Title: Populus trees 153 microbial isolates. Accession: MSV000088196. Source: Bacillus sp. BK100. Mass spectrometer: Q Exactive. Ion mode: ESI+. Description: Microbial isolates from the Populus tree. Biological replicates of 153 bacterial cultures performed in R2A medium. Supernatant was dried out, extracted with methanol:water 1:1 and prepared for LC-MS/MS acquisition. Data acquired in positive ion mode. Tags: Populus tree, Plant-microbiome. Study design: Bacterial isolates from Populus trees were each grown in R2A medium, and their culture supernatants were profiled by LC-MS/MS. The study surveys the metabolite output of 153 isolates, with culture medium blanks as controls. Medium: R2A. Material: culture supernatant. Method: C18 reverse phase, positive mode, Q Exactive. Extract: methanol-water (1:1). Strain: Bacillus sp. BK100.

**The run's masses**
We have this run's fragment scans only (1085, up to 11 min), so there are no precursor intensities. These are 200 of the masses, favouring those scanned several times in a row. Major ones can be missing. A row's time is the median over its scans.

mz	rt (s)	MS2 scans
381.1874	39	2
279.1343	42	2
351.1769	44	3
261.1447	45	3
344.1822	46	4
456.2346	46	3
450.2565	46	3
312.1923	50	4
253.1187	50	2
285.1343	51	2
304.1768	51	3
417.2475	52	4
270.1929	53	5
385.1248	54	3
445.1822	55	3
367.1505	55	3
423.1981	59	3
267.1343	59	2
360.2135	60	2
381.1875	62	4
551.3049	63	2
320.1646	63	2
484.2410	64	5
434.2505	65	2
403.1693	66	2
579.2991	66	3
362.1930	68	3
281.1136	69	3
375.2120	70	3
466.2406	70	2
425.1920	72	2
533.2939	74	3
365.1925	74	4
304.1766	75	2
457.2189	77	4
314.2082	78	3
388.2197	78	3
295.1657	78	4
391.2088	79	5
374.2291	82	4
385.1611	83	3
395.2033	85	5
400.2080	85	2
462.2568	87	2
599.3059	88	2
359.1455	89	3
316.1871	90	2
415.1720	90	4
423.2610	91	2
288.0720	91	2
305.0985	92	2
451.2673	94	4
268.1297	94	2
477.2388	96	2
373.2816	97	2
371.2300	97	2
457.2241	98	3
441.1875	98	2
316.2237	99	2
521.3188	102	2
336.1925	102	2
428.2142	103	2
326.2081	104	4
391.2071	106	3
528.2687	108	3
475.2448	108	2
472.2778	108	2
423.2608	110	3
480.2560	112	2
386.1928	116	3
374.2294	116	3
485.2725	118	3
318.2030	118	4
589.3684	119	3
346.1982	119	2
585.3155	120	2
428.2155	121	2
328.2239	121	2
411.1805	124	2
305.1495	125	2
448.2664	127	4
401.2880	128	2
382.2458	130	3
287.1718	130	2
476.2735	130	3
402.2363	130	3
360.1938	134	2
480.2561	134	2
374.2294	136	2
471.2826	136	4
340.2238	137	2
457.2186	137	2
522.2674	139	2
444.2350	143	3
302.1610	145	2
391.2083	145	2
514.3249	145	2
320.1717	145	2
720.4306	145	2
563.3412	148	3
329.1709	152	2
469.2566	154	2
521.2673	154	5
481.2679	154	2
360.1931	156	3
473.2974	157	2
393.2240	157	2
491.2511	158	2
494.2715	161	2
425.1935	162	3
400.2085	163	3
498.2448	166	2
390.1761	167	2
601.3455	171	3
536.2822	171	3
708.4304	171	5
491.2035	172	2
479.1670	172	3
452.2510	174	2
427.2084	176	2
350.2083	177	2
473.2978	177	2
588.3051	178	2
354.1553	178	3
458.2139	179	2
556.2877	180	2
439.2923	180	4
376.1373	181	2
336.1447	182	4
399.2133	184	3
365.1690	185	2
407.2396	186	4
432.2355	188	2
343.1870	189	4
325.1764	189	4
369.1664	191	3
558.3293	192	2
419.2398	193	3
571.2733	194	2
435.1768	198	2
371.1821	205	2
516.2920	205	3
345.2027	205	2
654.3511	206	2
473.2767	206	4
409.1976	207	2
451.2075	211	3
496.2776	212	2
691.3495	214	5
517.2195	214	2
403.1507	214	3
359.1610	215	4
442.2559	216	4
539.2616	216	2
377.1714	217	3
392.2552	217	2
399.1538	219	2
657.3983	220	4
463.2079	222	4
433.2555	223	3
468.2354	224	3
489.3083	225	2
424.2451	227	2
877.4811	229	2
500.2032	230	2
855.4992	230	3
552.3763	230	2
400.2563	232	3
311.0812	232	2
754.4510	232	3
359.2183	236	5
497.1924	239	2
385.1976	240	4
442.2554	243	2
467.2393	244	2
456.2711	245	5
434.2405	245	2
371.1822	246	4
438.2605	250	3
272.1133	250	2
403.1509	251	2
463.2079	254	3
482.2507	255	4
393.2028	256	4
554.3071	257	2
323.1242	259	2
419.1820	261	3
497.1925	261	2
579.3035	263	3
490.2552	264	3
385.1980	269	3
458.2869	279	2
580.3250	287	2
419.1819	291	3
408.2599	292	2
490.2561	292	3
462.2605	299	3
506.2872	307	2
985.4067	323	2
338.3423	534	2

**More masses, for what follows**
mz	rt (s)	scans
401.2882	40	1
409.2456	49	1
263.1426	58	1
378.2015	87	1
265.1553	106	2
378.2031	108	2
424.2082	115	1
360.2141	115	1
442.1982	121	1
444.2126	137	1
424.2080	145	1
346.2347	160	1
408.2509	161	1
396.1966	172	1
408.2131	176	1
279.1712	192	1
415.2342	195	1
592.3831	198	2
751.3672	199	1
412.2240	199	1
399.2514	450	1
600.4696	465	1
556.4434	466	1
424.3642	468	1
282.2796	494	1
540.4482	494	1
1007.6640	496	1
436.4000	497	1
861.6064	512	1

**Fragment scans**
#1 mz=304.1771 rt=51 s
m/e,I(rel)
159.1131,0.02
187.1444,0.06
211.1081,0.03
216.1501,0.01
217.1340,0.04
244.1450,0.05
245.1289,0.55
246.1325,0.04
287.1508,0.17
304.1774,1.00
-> Tentatively N=C(N)NCCCC1NC(=O)C(Cc2ccccc2)NC1=O or a related isomer (C15H21N5O2, [M+H]+). Confidence 0.65.
Assigned peaks:
  187.1444: C9H19N2O2+
  217.1340: C13H17N2O+
  244.1450: C14H18N3O+
  245.1289: C14H17N2O2+
  287.1508: C15H19N4O2+
  304.1774: precursor

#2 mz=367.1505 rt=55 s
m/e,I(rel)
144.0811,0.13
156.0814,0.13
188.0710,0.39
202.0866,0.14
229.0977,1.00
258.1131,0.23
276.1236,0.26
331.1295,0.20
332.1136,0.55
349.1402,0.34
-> [M+H]+ of C17H22N2O7; probably 1-beta-D-Glucopyranosyl-L-tryptophan, NC(Cc1cn(C2OC(CO)C(O)C(O)C2O)c2ccccc12)C(=O)O or a near isomer. Confidence 0.84.
Assigned peaks:
  144.0811: C10H10N+
  156.0814: C11H10N+
  188.0710: C11H10NO2+
  202.0866: C12H12NO2+
  229.0977: C13H13N2O2+
  258.1131: C15H16NO3+
  276.1236: C15H18NO4+
  331.1295: C17H19N2O5+
  332.1136: C17H18NO6+
  349.1402: C17H21N2O6+

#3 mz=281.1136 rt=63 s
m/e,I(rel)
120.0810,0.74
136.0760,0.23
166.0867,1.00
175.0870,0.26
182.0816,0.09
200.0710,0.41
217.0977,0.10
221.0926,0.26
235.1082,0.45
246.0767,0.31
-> [M+H]+, C13H16N2O5, NC(CC(=O)O)C(=O)NC(Cc1ccccc1)C(=O)O, Asp-Phe [level 2].
Assigned peaks:
  166.0867: C9H12NO2+
  175.0870: C10H11N2O+
  200.0710: C12H10NO2+
  217.0977: C12H13N2O2+
  221.0926: C11H13N2O3+
  235.1082: C12H15N2O3+
  246.0767: C13H12NO4+

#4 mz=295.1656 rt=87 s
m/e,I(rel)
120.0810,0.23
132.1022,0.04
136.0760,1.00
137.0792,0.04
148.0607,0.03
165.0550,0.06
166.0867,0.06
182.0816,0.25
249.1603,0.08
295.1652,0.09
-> Level 3: C15H22N2O4 | [M+H]+ | H-Tyr-Leu-OH or isomer | CC(C)CC(NC(=O)C(N)Cc1ccc(O)cc1)C(=O)O.
Assigned peaks:
  132.1022: C6H14NO2+
  136.0760: C8H10NO+
  166.0867: C9H12NO2+
  249.1603: C14H21N2O2+
  295.1652: precursor

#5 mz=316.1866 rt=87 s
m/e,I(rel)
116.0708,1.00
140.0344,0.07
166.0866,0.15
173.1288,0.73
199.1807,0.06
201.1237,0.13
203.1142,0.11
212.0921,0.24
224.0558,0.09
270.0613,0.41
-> Tentatively Leu-Ser-Pro, CC(C)CC(N)C(=O)NC(CO)C(=O)N1CCCC1C(=O)O or a related isomer (C14H25N3O5, [M+H]+). Confidence 0.51.
Assigned peaks:
  116.0708: C5H10NO2+
  140.0344: C6H6NO3+
  166.0866: C9H12NO2+
  173.1288: C8H17N2O2+
  199.1807: C11H23N2O+
  201.1237: C9H17N2O3+
  212.0921: C10H14NO4+

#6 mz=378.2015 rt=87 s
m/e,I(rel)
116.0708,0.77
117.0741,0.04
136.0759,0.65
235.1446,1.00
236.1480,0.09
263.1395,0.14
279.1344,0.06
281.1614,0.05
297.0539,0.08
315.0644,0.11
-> Tentatively Tyr-Val-Pro, CC(C)C(NC(=O)C(N)Cc1ccc(O)cc1)C(=O)N1CCCC1C(=O)O or a related isomer (C19H27N3O5, [M+H]+). Confidence 0.69.
Assigned peaks:
  116.0708: C5H10NO2+
  136.0759: C8H10NO+
  235.1446: C13H19N2O2+
  263.1395: C14H19N2O3+
  279.1344: C14H19N2O4+

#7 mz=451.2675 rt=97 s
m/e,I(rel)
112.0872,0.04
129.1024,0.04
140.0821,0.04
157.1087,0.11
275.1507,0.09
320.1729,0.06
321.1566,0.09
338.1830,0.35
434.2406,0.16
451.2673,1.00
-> Tentatively Arg-Tyr-Ile, CCC(C)C(NC(=O)C(Cc1ccc(O)cc1)NC(=O)C(N)CCCN=C(N)N)C(=O)O or a related isomer (C21H34N6O5, [M+H]+). Confidence 0.52.
Assigned peaks:
  112.0872: C5H10N3+
  140.0821: C6H10N3O+
  157.1087: C6H13N4O+
  275.1507: C14H19N4O2+
  320.1729: C15H22N5O3+
  321.1566: C15H21N4O4+
  338.1830: C15H24N5O4+
  434.2406: C21H32N5O5+
  451.2673: precursor
Possible structures for C21H34N6O5 [M+H]+ (probability):
  Arg-Tyr-Ile, CCC(C)C(NC(=O)C(Cc1ccc(O)cc1)NC(=O)C(N)CCCN=C(N)N)C(=O)O 0.05
  Arg-Tyr-Leu, CC(C)CC(NC(=O)C(Cc1ccc(O)cc1)NC(=O)C(N)CCCN=C(N)N)C(=O)O 0.05
  not listed 0.90

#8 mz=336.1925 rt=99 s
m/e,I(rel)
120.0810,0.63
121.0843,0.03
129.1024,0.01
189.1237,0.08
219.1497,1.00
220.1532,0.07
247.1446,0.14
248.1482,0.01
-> Tentatively Phe-Val-Ala, CC(NC(=O)C(NC(=O)C(N)Cc1ccccc1)C(C)C)C(=O)O or a related isomer (C17H25N3O4, [M+H]+). Confidence 0.51.
Assigned peaks:
  189.1237: C8H17N2O3+
  219.1497: C13H19N2O+
  247.1446: C14H19N2O2+
Possible structures for C17H25N3O4 [M+H]+ (probability):
  Phe-Val-Ala, CC(NC(=O)C(NC(=O)C(N)Cc1ccccc1)C(C)C)C(=O)O 0.35
  not listed 0.65

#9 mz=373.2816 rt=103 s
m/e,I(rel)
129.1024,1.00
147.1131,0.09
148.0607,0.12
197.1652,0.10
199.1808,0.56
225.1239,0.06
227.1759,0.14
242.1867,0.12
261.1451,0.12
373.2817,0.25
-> Tentatively Leu-Lys-Leu, CC(C)CC(N)C(=O)NC(CCCCN)C(=O)NC(CC(C)C)C(=O)O or a related isomer (C18H36N4O4, [M+H]+). Confidence 0.52.
Assigned peaks:
  147.1131: C6H15N2O2+
  148.0607: C5H10NO4+
  197.1652: C11H21N2O+
  199.1808: C11H23N2O+
  227.1759: C12H23N2O2+
  242.1867: C12H24N3O2+
  373.2817: precursor

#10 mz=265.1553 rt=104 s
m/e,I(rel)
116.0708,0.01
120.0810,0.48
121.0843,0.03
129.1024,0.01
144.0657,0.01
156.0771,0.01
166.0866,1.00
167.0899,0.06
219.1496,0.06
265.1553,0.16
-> Tentatively 2-(5-aminopentanoylamino)-3-phenylpropanoic acid, NCCCCC(=O)NC(Cc1ccccc1)C(=O)O or a related isomer (C14H20N2O3, [M+H]+). Confidence 0.51.
Assigned peaks:
  166.0866: C9H12NO2+
  219.1496: C13H19N2O+
  265.1553: precursor
Possible structures for C14H20N2O3 [M+H]+ (probability):
  2-(5-aminopentanoylamino)-3-phenylpropanoic acid, NCCCCC(=O)NC(Cc1ccccc1)C(=O)O 0.13
  2-(4-aminopentanoylamino)-3-phenylpropanoic acid, CC(N)CCC(=O)NC(Cc1ccccc1)C(=O)O 0.11
  2-[(4-amino-2-methylbutanoyl)amino]-3-phenylpropanoic acid, CC(CCN)C(=O)NC(Cc1ccccc1)C(=O)O 0.04
  not listed 0.72

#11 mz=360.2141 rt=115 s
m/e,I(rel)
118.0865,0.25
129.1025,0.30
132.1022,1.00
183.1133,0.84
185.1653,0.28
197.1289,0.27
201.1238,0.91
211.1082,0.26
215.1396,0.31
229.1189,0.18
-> Tentatively Glu-Val-Leu, CC(C)CC(NC(=O)C(NC(=O)C(N)CCC(=O)O)C(C)C)C(=O)O or a related isomer (C16H29N3O6, [M+H]+). Confidence 0.51.
Assigned peaks:
  118.0865: C5H12NO2+
  132.1022: C6H14NO2+
  183.1133: C9H15N2O2+
  185.1653: C10H21N2O+
  197.1289: C10H17N2O2+
  201.1238: C9H17N2O3+
  211.1082: C10H15N2O3+
  215.1396: C10H19N2O3+
  229.1189: C10H17N2O4+

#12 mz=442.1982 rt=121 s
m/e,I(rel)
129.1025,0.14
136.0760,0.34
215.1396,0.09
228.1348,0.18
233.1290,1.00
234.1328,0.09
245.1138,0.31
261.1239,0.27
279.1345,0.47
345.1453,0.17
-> Tentatively Pro-Tyr-Tyr, O=C(O)C(Cc1ccc(O)cc1)NC(=O)C(Cc1ccc(O)cc1)NC(=O)C1CCCN1 or a related isomer (C23H27N3O6, [M+H]+). Confidence 0.52.
Assigned peaks:
  136.0760: C8H10NO+
  215.1396: C10H19N2O3+
  228.1348: C10H18N3O3+
  233.1290: C13H17N2O2+
  245.1138: C10H17N2O5+
  261.1239: C14H17N2O3+
  279.1345: C14H19N2O4+
  345.1453: C18H21N2O5+
Possible structures for C23H27N3O6 [M+H]+ (probability):
  Pro-Tyr-Tyr, O=C(O)C(Cc1ccc(O)cc1)NC(=O)C(Cc1ccc(O)cc1)NC(=O)C1CCCN1 0.38
  not listed 0.62

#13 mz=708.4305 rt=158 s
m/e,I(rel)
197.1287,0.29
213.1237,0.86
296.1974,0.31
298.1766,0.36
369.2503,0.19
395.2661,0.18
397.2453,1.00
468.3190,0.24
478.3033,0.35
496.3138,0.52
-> [M+H]+ of C34H57N7O9; probably CC(C)C(NC(=O)C(NC(=O)C1CCCN1C(=O)C(N)C(C)O)C(C)C)C(=O)NC(C(=O)N1CCCC1C(=O)N1CCCC1C(=O)O)C(C)C or a near isomer. Confidence 0.80.
Assigned peaks:
  197.1287: C10H17N2O2+
  213.1237: C10H17N2O3+
  296.1974: C15H26N3O3+
  369.2503: C18H33N4O4+
  395.2661: C20H35N4O4+
  397.2453: C19H33N4O5+
  496.3138: C24H42N5O6+

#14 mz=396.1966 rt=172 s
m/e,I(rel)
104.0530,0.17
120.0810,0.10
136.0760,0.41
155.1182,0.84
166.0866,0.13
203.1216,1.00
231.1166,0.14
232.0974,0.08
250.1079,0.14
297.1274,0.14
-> [M+H]+ of C19H29N3O4S; probably Val-Met-Phe, CSCCC(NC(=O)C(N)C(C)C)C(=O)NC(Cc1ccccc1)C(=O)O or a near isomer. Confidence 0.70.
Assigned peaks:
  104.0530: C4H10NS+
  136.0760: C8H10NO+
  155.1182: C8H15N2O+
  166.0866: C9H12NO2+
  203.1216: C9H19N2OS+
  232.0974: C13H14NO3+
  250.1079: C13H16NO4+
  297.1274: C14H21N2O3S+

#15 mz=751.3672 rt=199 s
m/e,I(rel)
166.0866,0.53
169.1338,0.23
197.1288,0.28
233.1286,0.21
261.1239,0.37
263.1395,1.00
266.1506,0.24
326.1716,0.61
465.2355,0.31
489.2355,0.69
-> Tentatively CC(C)C(NC(=O)C1CCCN1C(=O)C(N)Cc1ccc(O)cc1)C(=O)NC(CCC(=O)O)C(=O)N1CCCC1C(=O)NC(Cc1ccccc1)C(=O)O or a related isomer (C38H50N6O10, [M+H]+). Confidence 0.51.
Assigned peaks:
  166.0866: C9H12NO2+
  169.1338: C9H17N2O+
  197.1288: C10H17N2O2+
  233.1286: C13H17N2O2+
  261.1239: C14H17N2O3+
  263.1395: C14H19N2O3+
  266.1506: C13H20N3O3+
  326.1716: C15H24N3O5+
  465.2355: C22H33N4O7+
  489.2355: C24H33N4O7+
Possible structures for C38H50N6O10 [M+H]+ (probability):
  CC(C)C(NC(=O)C1CCCN1C(=O)C(N)Cc1ccc(O)cc1)C(=O)NC(CCC(=O)O)C(=O)N1CCCC1C(=O)NC(Cc1ccccc1)C(=O)O 0.22
  CC(C)C(NC(=O)C(N)Cc1ccc(O)cc1)C(=O)N1CCCC1C(=O)NC(CCC(=O)O)C(=O)N1CCCC1C(=O)NC(Cc1ccccc1)C(=O)O 0.05
  not listed 0.73

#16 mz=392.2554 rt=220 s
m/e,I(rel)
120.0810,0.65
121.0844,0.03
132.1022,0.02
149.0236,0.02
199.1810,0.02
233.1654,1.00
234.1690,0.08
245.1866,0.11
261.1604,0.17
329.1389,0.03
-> Tentatively Phe-Leu-Leu, CC(C)CC(NC(=O)C(CC(C)C)NC(=O)C(N)Cc1ccccc1)C(=O)O or a related isomer (C21H33N3O4, [M+H]+). Confidence 0.53.
Assigned peaks:
  233.1654: C14H21N2O+
  245.1866: C12H25N2O3+
  261.1604: C15H21N2O2+
Possible structures for C21H33N3O4 [M+H]+ (probability):
  Phe-Leu-Leu, CC(C)CC(NC(=O)C(CC(C)C)NC(=O)C(N)Cc1ccccc1)C(=O)O 0.34
  Phe-Leu-Ile, CCC(C)C(NC(=O)C(CC(C)C)NC(=O)C(N)Cc1ccccc1)C(=O)O 0.14
  Phe-Ile-Leu, CCC(C)C(NC(=O)C(N)Cc1ccccc1)C(=O)NC(CC(C)C)C(=O)O 0.08
  Phe-Ile-Ile, CCC(C)C(NC(=O)C(NC(=O)C(N)Cc1ccccc1)C(C)CC)C(=O)O 0.05
  not listed 0.39

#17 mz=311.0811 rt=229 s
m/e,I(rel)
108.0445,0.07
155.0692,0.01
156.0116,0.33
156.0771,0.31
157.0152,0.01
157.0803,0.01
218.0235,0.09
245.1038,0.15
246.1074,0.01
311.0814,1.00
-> [M+H]+ of Sulfadimethoxine (C12H14N4O4S); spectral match. COc1cc(NS(=O)(=O)c2ccc(N)cc2)nc(OC)n1.
Assigned peaks:
  108.0445: C6H6NO+
  156.0116: C6H6NO2S+
  156.0771: C6H10N3O2+
  218.0235: C6H8N3O4S+
  245.1038: C12H13N4O2+
  311.0814: precursor

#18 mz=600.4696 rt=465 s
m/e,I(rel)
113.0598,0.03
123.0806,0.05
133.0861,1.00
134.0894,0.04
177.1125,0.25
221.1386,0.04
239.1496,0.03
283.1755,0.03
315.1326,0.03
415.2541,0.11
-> [M+NH4]+ of C30H62O10; probably Polidocanol, CCCCCCCCCCCCOCCOCCOCCOCCOCCOCCOCCOCCOCCO or a near isomer. Confidence 0.76. Class: Organooxygen compounds.
Assigned peaks:
  123.0806: C8H11O+
  133.0861: C6H13O3+
  177.1125: C8H17O4+
  221.1386: C10H21O5+
  415.2541: C18H39O10+

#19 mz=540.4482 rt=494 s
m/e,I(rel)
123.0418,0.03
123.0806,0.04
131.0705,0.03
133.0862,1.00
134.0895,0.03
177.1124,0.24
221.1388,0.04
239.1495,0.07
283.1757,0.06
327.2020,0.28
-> Tentatively CCCCCCCCCCCCCCOCCOCCOCCOCCOCCOCCOCCO or a related isomer (C28H58O8, [M+NH4]+). Confidence 0.51.
Assigned peaks:
  239.1495: C10H23O6+
  283.1757: C12H27O7+
  327.2020: C14H31O8+

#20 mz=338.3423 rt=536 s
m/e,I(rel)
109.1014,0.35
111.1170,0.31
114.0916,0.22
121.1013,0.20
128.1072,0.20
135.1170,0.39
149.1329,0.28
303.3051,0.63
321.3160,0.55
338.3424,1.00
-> FA 22:1 amide, C22H43NO, [M+H]+ (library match). Double-bond position and branching are not determined.
Assigned peaks:
  109.1014: C8H13+
  111.1170: C8H15+
  114.0916: C6H12NO+
  121.1013: C9H13+
  128.1072: C7H14NO+
  135.1170: C10H15+
  149.1329: C11H17+
  303.3051: C22H39+
  321.3160: C22H41O+
  338.3424: precursor

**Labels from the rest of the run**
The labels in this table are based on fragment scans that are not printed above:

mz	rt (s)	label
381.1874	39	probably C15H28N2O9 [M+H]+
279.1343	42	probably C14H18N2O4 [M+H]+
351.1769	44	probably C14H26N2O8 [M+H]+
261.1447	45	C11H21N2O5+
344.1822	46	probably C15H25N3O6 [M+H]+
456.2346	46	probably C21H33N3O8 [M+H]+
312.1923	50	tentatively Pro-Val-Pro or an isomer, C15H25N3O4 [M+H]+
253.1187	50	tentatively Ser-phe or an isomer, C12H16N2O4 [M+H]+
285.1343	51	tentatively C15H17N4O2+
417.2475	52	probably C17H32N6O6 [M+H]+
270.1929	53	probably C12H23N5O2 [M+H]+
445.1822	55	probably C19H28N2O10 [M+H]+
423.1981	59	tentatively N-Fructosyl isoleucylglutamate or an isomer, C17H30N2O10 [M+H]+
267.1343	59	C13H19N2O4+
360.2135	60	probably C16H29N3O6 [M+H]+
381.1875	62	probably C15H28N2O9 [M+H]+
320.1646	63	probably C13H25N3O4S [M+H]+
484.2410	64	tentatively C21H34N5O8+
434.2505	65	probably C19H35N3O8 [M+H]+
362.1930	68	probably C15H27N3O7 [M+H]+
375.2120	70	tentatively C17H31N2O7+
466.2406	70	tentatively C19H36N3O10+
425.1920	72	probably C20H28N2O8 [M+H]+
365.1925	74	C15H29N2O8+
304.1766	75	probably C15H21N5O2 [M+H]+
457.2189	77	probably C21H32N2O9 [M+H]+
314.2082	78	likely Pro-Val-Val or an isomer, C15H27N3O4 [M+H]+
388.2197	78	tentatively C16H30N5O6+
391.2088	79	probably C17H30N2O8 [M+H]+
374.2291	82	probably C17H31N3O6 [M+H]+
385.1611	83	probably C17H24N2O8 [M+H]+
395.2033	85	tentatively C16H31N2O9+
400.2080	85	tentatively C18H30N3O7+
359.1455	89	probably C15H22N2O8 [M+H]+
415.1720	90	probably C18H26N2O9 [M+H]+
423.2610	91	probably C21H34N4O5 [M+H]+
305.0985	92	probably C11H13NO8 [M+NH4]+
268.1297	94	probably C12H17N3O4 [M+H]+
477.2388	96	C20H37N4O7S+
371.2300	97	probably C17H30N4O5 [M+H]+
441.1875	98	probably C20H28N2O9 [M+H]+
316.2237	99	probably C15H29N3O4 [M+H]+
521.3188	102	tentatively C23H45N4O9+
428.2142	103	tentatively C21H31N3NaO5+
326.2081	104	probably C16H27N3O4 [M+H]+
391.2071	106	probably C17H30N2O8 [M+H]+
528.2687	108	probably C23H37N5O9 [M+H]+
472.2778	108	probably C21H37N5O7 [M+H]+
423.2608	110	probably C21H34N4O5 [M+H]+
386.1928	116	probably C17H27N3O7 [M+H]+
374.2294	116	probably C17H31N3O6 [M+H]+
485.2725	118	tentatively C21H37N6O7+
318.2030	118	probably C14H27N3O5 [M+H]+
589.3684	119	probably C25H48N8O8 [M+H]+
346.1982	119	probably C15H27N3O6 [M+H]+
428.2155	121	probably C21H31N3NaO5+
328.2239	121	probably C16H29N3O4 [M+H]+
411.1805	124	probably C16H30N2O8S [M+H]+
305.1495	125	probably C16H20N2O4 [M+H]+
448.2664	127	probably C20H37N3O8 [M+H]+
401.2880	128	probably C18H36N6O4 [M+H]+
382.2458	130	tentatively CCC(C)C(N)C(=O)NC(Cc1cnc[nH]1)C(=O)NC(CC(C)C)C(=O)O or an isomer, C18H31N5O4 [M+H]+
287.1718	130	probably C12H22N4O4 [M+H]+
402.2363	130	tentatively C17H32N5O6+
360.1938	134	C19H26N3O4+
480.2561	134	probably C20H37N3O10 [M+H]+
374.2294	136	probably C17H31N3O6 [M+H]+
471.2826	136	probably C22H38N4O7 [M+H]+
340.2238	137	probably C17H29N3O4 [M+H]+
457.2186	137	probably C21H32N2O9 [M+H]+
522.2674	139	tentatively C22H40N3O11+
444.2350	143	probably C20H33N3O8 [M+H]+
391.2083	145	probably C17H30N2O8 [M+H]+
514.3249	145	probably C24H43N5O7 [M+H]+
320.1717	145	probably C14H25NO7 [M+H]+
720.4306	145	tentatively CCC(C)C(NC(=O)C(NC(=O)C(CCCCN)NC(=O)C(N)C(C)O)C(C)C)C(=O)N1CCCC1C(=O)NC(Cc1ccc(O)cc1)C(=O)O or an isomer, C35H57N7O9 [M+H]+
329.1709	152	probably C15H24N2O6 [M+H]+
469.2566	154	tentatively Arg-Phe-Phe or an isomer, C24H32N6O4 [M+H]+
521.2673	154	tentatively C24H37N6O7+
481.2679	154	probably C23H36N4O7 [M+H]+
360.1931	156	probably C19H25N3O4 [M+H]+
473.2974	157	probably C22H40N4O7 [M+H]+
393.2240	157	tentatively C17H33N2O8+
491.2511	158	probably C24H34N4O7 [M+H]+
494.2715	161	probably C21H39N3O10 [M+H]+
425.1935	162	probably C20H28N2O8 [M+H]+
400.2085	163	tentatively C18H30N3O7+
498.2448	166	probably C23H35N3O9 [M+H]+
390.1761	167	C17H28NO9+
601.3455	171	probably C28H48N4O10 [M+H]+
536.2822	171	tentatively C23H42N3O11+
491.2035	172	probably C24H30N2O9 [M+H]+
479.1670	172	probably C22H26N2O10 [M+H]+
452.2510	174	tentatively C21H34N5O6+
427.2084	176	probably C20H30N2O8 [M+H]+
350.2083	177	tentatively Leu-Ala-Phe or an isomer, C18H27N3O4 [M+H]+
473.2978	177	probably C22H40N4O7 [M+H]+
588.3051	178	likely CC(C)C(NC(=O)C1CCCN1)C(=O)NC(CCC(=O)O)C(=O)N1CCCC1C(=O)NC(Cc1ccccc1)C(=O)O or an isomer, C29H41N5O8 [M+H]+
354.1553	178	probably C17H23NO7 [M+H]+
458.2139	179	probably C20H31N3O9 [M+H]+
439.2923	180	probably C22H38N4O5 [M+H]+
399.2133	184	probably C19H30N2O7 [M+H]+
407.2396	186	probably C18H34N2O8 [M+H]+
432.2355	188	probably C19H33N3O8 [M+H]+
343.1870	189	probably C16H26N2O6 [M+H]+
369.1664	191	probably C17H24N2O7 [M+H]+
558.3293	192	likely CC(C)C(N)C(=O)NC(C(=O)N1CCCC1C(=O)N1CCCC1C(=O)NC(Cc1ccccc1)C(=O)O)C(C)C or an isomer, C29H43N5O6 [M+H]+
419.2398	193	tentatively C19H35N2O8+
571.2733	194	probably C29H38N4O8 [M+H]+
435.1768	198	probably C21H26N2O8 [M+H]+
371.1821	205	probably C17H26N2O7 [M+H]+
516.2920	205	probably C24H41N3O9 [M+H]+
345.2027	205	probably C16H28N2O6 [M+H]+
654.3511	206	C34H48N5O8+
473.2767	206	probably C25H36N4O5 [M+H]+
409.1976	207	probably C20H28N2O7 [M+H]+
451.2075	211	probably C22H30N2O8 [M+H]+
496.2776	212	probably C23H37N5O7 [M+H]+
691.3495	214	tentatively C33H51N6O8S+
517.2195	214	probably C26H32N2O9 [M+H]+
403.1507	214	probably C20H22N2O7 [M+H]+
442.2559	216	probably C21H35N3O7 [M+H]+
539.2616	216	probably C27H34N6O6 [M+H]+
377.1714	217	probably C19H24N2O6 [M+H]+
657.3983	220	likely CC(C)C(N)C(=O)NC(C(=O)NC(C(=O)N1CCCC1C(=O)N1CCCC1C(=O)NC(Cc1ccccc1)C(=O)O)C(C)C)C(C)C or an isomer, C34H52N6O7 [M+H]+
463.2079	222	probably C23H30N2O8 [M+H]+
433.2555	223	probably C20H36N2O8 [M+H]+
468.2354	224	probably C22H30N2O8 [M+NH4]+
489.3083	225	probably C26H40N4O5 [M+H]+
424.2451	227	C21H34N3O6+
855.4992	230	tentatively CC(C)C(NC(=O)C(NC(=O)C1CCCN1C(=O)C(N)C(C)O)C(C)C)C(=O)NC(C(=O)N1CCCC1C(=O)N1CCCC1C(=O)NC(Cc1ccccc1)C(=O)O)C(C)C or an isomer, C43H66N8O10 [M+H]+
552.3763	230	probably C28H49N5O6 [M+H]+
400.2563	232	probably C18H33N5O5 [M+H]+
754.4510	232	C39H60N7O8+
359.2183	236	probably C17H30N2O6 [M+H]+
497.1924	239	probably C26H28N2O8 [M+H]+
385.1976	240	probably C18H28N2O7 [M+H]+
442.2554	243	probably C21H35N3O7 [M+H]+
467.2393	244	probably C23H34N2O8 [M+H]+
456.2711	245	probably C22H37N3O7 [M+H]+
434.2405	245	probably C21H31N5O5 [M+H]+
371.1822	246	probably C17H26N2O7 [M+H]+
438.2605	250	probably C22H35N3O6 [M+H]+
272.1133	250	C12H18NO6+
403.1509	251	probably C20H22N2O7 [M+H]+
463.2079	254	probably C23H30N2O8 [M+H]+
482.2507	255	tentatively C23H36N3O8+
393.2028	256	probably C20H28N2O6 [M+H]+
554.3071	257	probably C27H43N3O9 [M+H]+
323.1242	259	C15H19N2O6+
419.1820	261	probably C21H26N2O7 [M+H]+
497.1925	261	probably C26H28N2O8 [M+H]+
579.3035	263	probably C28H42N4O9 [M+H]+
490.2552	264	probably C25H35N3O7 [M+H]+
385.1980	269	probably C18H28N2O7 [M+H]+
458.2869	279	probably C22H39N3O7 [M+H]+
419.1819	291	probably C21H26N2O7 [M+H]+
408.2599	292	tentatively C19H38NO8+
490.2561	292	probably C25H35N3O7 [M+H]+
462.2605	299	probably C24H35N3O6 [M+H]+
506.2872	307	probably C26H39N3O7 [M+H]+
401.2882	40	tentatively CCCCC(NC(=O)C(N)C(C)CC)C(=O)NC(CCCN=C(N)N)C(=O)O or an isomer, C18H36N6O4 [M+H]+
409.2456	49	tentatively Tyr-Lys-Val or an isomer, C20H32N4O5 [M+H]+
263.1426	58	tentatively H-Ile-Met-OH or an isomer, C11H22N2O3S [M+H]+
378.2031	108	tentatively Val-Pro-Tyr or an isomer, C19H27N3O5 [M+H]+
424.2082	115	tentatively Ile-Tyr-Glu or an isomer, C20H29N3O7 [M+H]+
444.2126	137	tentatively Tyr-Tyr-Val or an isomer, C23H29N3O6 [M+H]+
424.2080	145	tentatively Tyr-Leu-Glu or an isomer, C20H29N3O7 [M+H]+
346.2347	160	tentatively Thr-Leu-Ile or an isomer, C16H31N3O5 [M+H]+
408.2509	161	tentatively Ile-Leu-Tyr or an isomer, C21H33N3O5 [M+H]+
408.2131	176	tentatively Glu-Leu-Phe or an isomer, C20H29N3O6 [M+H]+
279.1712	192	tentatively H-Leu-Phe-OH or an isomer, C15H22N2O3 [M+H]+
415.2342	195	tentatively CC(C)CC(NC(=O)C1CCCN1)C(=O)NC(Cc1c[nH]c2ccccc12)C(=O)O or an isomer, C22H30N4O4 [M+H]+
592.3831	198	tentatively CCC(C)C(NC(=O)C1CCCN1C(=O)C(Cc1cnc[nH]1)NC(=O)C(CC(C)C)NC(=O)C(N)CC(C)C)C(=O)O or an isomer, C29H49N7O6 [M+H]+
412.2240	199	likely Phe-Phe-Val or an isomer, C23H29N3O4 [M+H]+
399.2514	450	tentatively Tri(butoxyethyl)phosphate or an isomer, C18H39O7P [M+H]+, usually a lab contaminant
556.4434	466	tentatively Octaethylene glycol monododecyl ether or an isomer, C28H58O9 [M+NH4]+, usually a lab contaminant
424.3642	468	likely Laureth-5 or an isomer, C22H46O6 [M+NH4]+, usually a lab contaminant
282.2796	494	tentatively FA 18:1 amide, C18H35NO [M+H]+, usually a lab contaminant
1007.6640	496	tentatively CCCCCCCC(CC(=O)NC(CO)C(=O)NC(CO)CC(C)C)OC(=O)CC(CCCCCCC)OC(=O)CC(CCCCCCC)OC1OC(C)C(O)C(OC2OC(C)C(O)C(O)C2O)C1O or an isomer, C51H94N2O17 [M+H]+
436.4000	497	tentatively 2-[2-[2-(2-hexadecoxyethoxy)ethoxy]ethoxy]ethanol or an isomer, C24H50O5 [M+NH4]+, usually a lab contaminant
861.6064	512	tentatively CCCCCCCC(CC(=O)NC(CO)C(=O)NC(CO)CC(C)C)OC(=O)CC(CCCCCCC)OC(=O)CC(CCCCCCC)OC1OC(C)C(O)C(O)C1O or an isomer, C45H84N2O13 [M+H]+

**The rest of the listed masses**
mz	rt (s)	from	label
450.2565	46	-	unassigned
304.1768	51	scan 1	tentatively N=C(N)NCCCC1NC(=O)C(Cc2ccccc2)NC1=O or an isomer, C15H21N5O2 [M+H]+
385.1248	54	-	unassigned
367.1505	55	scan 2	likely 1-beta-D-Glucopyranosyl-L-tryptophan or an isomer, C17H22N2O7 [M+H]+
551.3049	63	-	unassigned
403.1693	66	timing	probably [M+Na]+ of the molecule that gives 381.1875 (C15H28N2O9)
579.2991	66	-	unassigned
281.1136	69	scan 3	putatively Asp-Phe, C13H16N2O5 [M+H]+
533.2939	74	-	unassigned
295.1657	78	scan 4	tentatively H-Tyr-Leu-OH or an isomer, C15H22N2O4 [M+H]+
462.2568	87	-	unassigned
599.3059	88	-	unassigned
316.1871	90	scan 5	tentatively Leu-Ser-Pro or an isomer, C14H25N3O5 [M+H]+
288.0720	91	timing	probably [M+H]+ of the molecule that gives 305.0985 (C11H13NO8)
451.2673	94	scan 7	tentatively Arg-Tyr-Ile or an isomer, C21H34N6O5 [M+H]+
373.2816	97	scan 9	tentatively Leu-Lys-Leu or an isomer, C18H36N4O4 [M+H]+
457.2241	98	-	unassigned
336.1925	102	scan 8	tentatively Phe-Val-Ala or an isomer, C17H25N3O4 [M+H]+
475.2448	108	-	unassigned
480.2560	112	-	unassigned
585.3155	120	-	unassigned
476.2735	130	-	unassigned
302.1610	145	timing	probably [M+H-H2O]+ of the molecule that gives 320.1717 (C14H25NO7)
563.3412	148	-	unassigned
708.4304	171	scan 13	likely CC(C)C(NC(=O)C(NC(=O)C1CCCN1C(=O)C(N)C(C)O)C(C)C)C(=O)NC(C(=O)N1CCCC1C(=O)N1CCCC1C(=O)O)C(C)C or an isomer, C34H57N7O9 [M+H]+
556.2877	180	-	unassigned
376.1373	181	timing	probably [M+Na]+ of the molecule that gives 354.1553 (C17H23NO7)
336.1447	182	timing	probably [M+H-H2O]+ of the molecule that gives 354.1553 (C17H23NO7)
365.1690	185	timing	probably [M+Na]+ of the molecule that gives 343.1870 (C16H26N2O6)
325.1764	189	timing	probably [M+H-H2O]+ of the molecule that gives 343.1870 (C16H26N2O6)
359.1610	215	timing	probably [M+H-H2O]+ of the molecule that gives 377.1714 (C19H24N2O6)
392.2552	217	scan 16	tentatively Phe-Leu-Leu or an isomer, C21H33N3O4 [M+H]+
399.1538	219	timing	probably [M+Na]+ of the molecule that gives 377.1714 (C19H24N2O6)
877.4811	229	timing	probably [M+Na]+ of the molecule that gives 855.4992 (C43H66N8O10)
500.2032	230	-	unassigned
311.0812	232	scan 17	putatively Sulfadimethoxine, C12H14N4O4S [M+H]+, often an added standard
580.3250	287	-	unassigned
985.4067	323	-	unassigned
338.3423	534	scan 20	putatively FA 22:1 amide, C22H43NO [M+H]+, usually a lab contaminant
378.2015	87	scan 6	tentatively Tyr-Val-Pro or an isomer, C19H27N3O5 [M+H]+
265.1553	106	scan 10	tentatively 2-(5-aminopentanoylamino)-3-phenylpropanoic acid or an isomer, C14H20N2O3 [M+H]+
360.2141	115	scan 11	tentatively Glu-Val-Leu or an isomer, C16H29N3O6 [M+H]+
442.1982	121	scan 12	tentatively Pro-Tyr-Tyr or an isomer, C23H27N3O6 [M+H]+
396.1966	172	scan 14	likely Val-Met-Phe or an isomer, C19H29N3O4S [M+H]+
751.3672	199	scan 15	tentatively CC(C)C(NC(=O)C1CCCN1C(=O)C(N)Cc1ccc(O)cc1)C(=O)NC(CCC(=O)O)C(=O)N1CCCC1C(=O)NC(Cc1ccccc1)C(=O)O or an isomer, C38H50N6O10 [M+H]+
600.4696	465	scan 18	likely Polidocanol or an isomer, C30H62O10 [M+NH4]+, usually a lab contaminant
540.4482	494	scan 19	tentatively CCCCCCCCCCCCCCOCCOCCOCCOCCOCCOCCOCCO or an isomer, C28H58O8 [M+NH4]+, usually a lab contaminant

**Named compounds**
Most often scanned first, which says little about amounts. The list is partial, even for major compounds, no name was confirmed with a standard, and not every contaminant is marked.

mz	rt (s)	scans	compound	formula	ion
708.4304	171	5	likely CC(C)C(NC(=O)C(NC(=O)C1CCCN1C(=O)C(N)C(C)O)C(C)C)C(=O)NC(C(=O)N1CCCC1C(=O)N1CCCC1C(=O)O)C(C)C or an isomer	C34H57N7O9	[M+H]+
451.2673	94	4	tentatively Arg-Tyr-Ile or an isomer	C21H34N6O5	[M+H]+
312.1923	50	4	tentatively Pro-Val-Pro or an isomer	C15H25N3O4	[M+H]+
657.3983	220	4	likely CC(C)C(N)C(=O)NC(C(=O)NC(C(=O)N1CCCC1C(=O)N1CCCC1C(=O)NC(Cc1ccccc1)C(=O)O)C(C)C)C(C)C or an isomer	C34H52N6O7	[M+H]+
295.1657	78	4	tentatively H-Tyr-Leu-OH or an isomer	C15H22N2O4	[M+H]+
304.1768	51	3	tentatively N=C(N)NCCCC1NC(=O)C(Cc2ccccc2)NC1=O or an isomer	C15H21N5O2	[M+H]+
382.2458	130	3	tentatively CCC(C)C(N)C(=O)NC(Cc1cnc[nH]1)C(=O)NC(CC(C)C)C(=O)O or an isomer	C18H31N5O4	[M+H]+
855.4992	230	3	tentatively CC(C)C(NC(=O)C(NC(=O)C1CCCN1C(=O)C(N)C(C)O)C(C)C)C(=O)NC(C(=O)N1CCCC1C(=O)N1CCCC1C(=O)NC(Cc1ccccc1)C(=O)O)C(C)C or an isomer	C43H66N8O10	[M+H]+
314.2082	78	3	likely Pro-Val-Val or an isomer	C15H27N3O4	[M+H]+
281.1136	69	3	putatively Asp-Phe	C13H16N2O5	[M+H]+
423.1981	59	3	tentatively N-Fructosyl isoleucylglutamate or an isomer	C17H30N2O10	[M+H]+
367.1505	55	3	likely 1-beta-D-Glucopyranosyl-L-tryptophan or an isomer	C17H22N2O7	[M+H]+
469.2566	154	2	tentatively Arg-Phe-Phe or an isomer	C24H32N6O4	[M+H]+
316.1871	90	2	tentatively Leu-Ser-Pro or an isomer	C14H25N3O5	[M+H]+
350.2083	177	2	tentatively Leu-Ala-Phe or an isomer	C18H27N3O4	[M+H]+
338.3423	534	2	putatively FA 22:1 amide, usually a lab contaminant	C22H43NO	[M+H]+
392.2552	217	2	tentatively Phe-Leu-Leu or an isomer	C21H33N3O4	[M+H]+
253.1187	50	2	tentatively Ser-phe or an isomer	C12H16N2O4	[M+H]+
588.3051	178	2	likely CC(C)C(NC(=O)C1CCCN1)C(=O)NC(CCC(=O)O)C(=O)N1CCCC1C(=O)NC(Cc1ccccc1)C(=O)O or an isomer	C29H41N5O8	[M+H]+
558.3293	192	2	likely CC(C)C(N)C(=O)NC(C(=O)N1CCCC1C(=O)N1CCCC1C(=O)NC(Cc1ccccc1)C(=O)O)C(C)C or an isomer	C29H43N5O6	[M+H]+
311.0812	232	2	putatively Sulfadimethoxine, often an added standard	C12H14N4O4S	[M+H]+
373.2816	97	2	tentatively Leu-Lys-Leu or an isomer	C18H36N4O4	[M+H]+
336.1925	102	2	tentatively Phe-Val-Ala or an isomer	C17H25N3O4	[M+H]+
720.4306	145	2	tentatively CCC(C)C(NC(=O)C(NC(=O)C(CCCCN)NC(=O)C(N)C(C)O)C(C)C)C(=O)N1CCCC1C(=O)NC(Cc1ccc(O)cc1)C(=O)O or an isomer	C35H57N7O9	[M+H]+
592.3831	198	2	tentatively CCC(C)C(NC(=O)C1CCCN1C(=O)C(Cc1cnc[nH]1)NC(=O)C(CC(C)C)NC(=O)C(N)CC(C)C)C(=O)O or an isomer	C29H49N7O6	[M+H]+
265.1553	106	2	tentatively 2-(5-aminopentanoylamino)-3-phenylpropanoic acid or an isomer	C14H20N2O3	[M+H]+
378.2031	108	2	tentatively Val-Pro-Tyr or an isomer	C19H27N3O5	[M+H]+
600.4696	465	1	likely Polidocanol or an isomer, usually a lab contaminant	C30H62O10	[M+NH4]+
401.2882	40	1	tentatively CCCCC(NC(=O)C(N)C(C)CC)C(=O)NC(CCCN=C(N)N)C(=O)O or an isomer	C18H36N6O4	[M+H]+
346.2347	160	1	tentatively Thr-Leu-Ile or an isomer	C16H31N3O5	[M+H]+
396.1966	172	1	likely Val-Met-Phe or an isomer	C19H29N3O4S	[M+H]+
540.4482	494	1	tentatively CCCCCCCCCCCCCCOCCOCCOCCOCCOCCOCCOCCO or an isomer, usually a lab contaminant	C28H58O8	[M+NH4]+
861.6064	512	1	tentatively CCCCCCCC(CC(=O)NC(CO)C(=O)NC(CO)CC(C)C)OC(=O)CC(CCCCCCC)OC(=O)CC(CCCCCCC)OC1OC(C)C(O)C(O)C1O or an isomer	C45H84N2O13	[M+H]+
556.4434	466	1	tentatively Octaethylene glycol monododecyl ether or an isomer, usually a lab contaminant	C28H58O9	[M+NH4]+
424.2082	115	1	tentatively Ile-Tyr-Glu or an isomer	C20H29N3O7	[M+H]+
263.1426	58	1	tentatively H-Ile-Met-OH or an isomer	C11H22N2O3S	[M+H]+
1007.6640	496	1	tentatively CCCCCCCC(CC(=O)NC(CO)C(=O)NC(CO)CC(C)C)OC(=O)CC(CCCCCCC)OC(=O)CC(CCCCCCC)OC1OC(C)C(O)C(OC2OC(C)C(O)C(O)C2O)C1O or an isomer	C51H94N2O17	[M+H]+
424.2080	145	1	tentatively Tyr-Leu-Glu or an isomer	C20H29N3O7	[M+H]+
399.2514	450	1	tentatively Tri(butoxyethyl)phosphate or an isomer, usually a lab contaminant	C18H39O7P	[M+H]+
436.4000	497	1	tentatively 2-[2-[2-(2-hexadecoxyethoxy)ethoxy]ethoxy]ethanol or an isomer, usually a lab contaminant	C24H50O5	[M+NH4]+
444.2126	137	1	tentatively Tyr-Tyr-Val or an isomer	C23H29N3O6	[M+H]+
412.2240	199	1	likely Phe-Phe-Val or an isomer	C23H29N3O4	[M+H]+
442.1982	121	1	tentatively Pro-Tyr-Tyr or an isomer	C23H27N3O6	[M+H]+
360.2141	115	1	tentatively Glu-Val-Leu or an isomer	C16H29N3O6	[M+H]+
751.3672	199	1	tentatively CC(C)C(NC(=O)C1CCCN1C(=O)C(N)Cc1ccc(O)cc1)C(=O)NC(CCC(=O)O)C(=O)N1CCCC1C(=O)NC(Cc1ccccc1)C(=O)O or an isomer	C38H50N6O10	[M+H]+
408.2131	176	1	tentatively Glu-Leu-Phe or an isomer	C20H29N3O6	[M+H]+
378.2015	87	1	tentatively Tyr-Val-Pro or an isomer	C19H27N3O5	[M+H]+
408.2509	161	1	tentatively Ile-Leu-Tyr or an isomer	C21H33N3O5	[M+H]+
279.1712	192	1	tentatively H-Leu-Phe-OH or an isomer	C15H22N2O3	[M+H]+
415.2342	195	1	tentatively CC(C)CC(NC(=O)C1CCCN1)C(=O)NC(Cc1c[nH]c2ccccc12)C(=O)O or an isomer	C22H30N4O4	[M+H]+
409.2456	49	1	tentatively Tyr-Lys-Val or an isomer	C20H32N4O5	[M+H]+
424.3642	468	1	likely Laureth-5 or an isomer, usually a lab contaminant	C22H46O6	[M+NH4]+
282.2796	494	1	tentatively FA 18:1 amide, usually a lab contaminant	C18H35NO	[M+H]+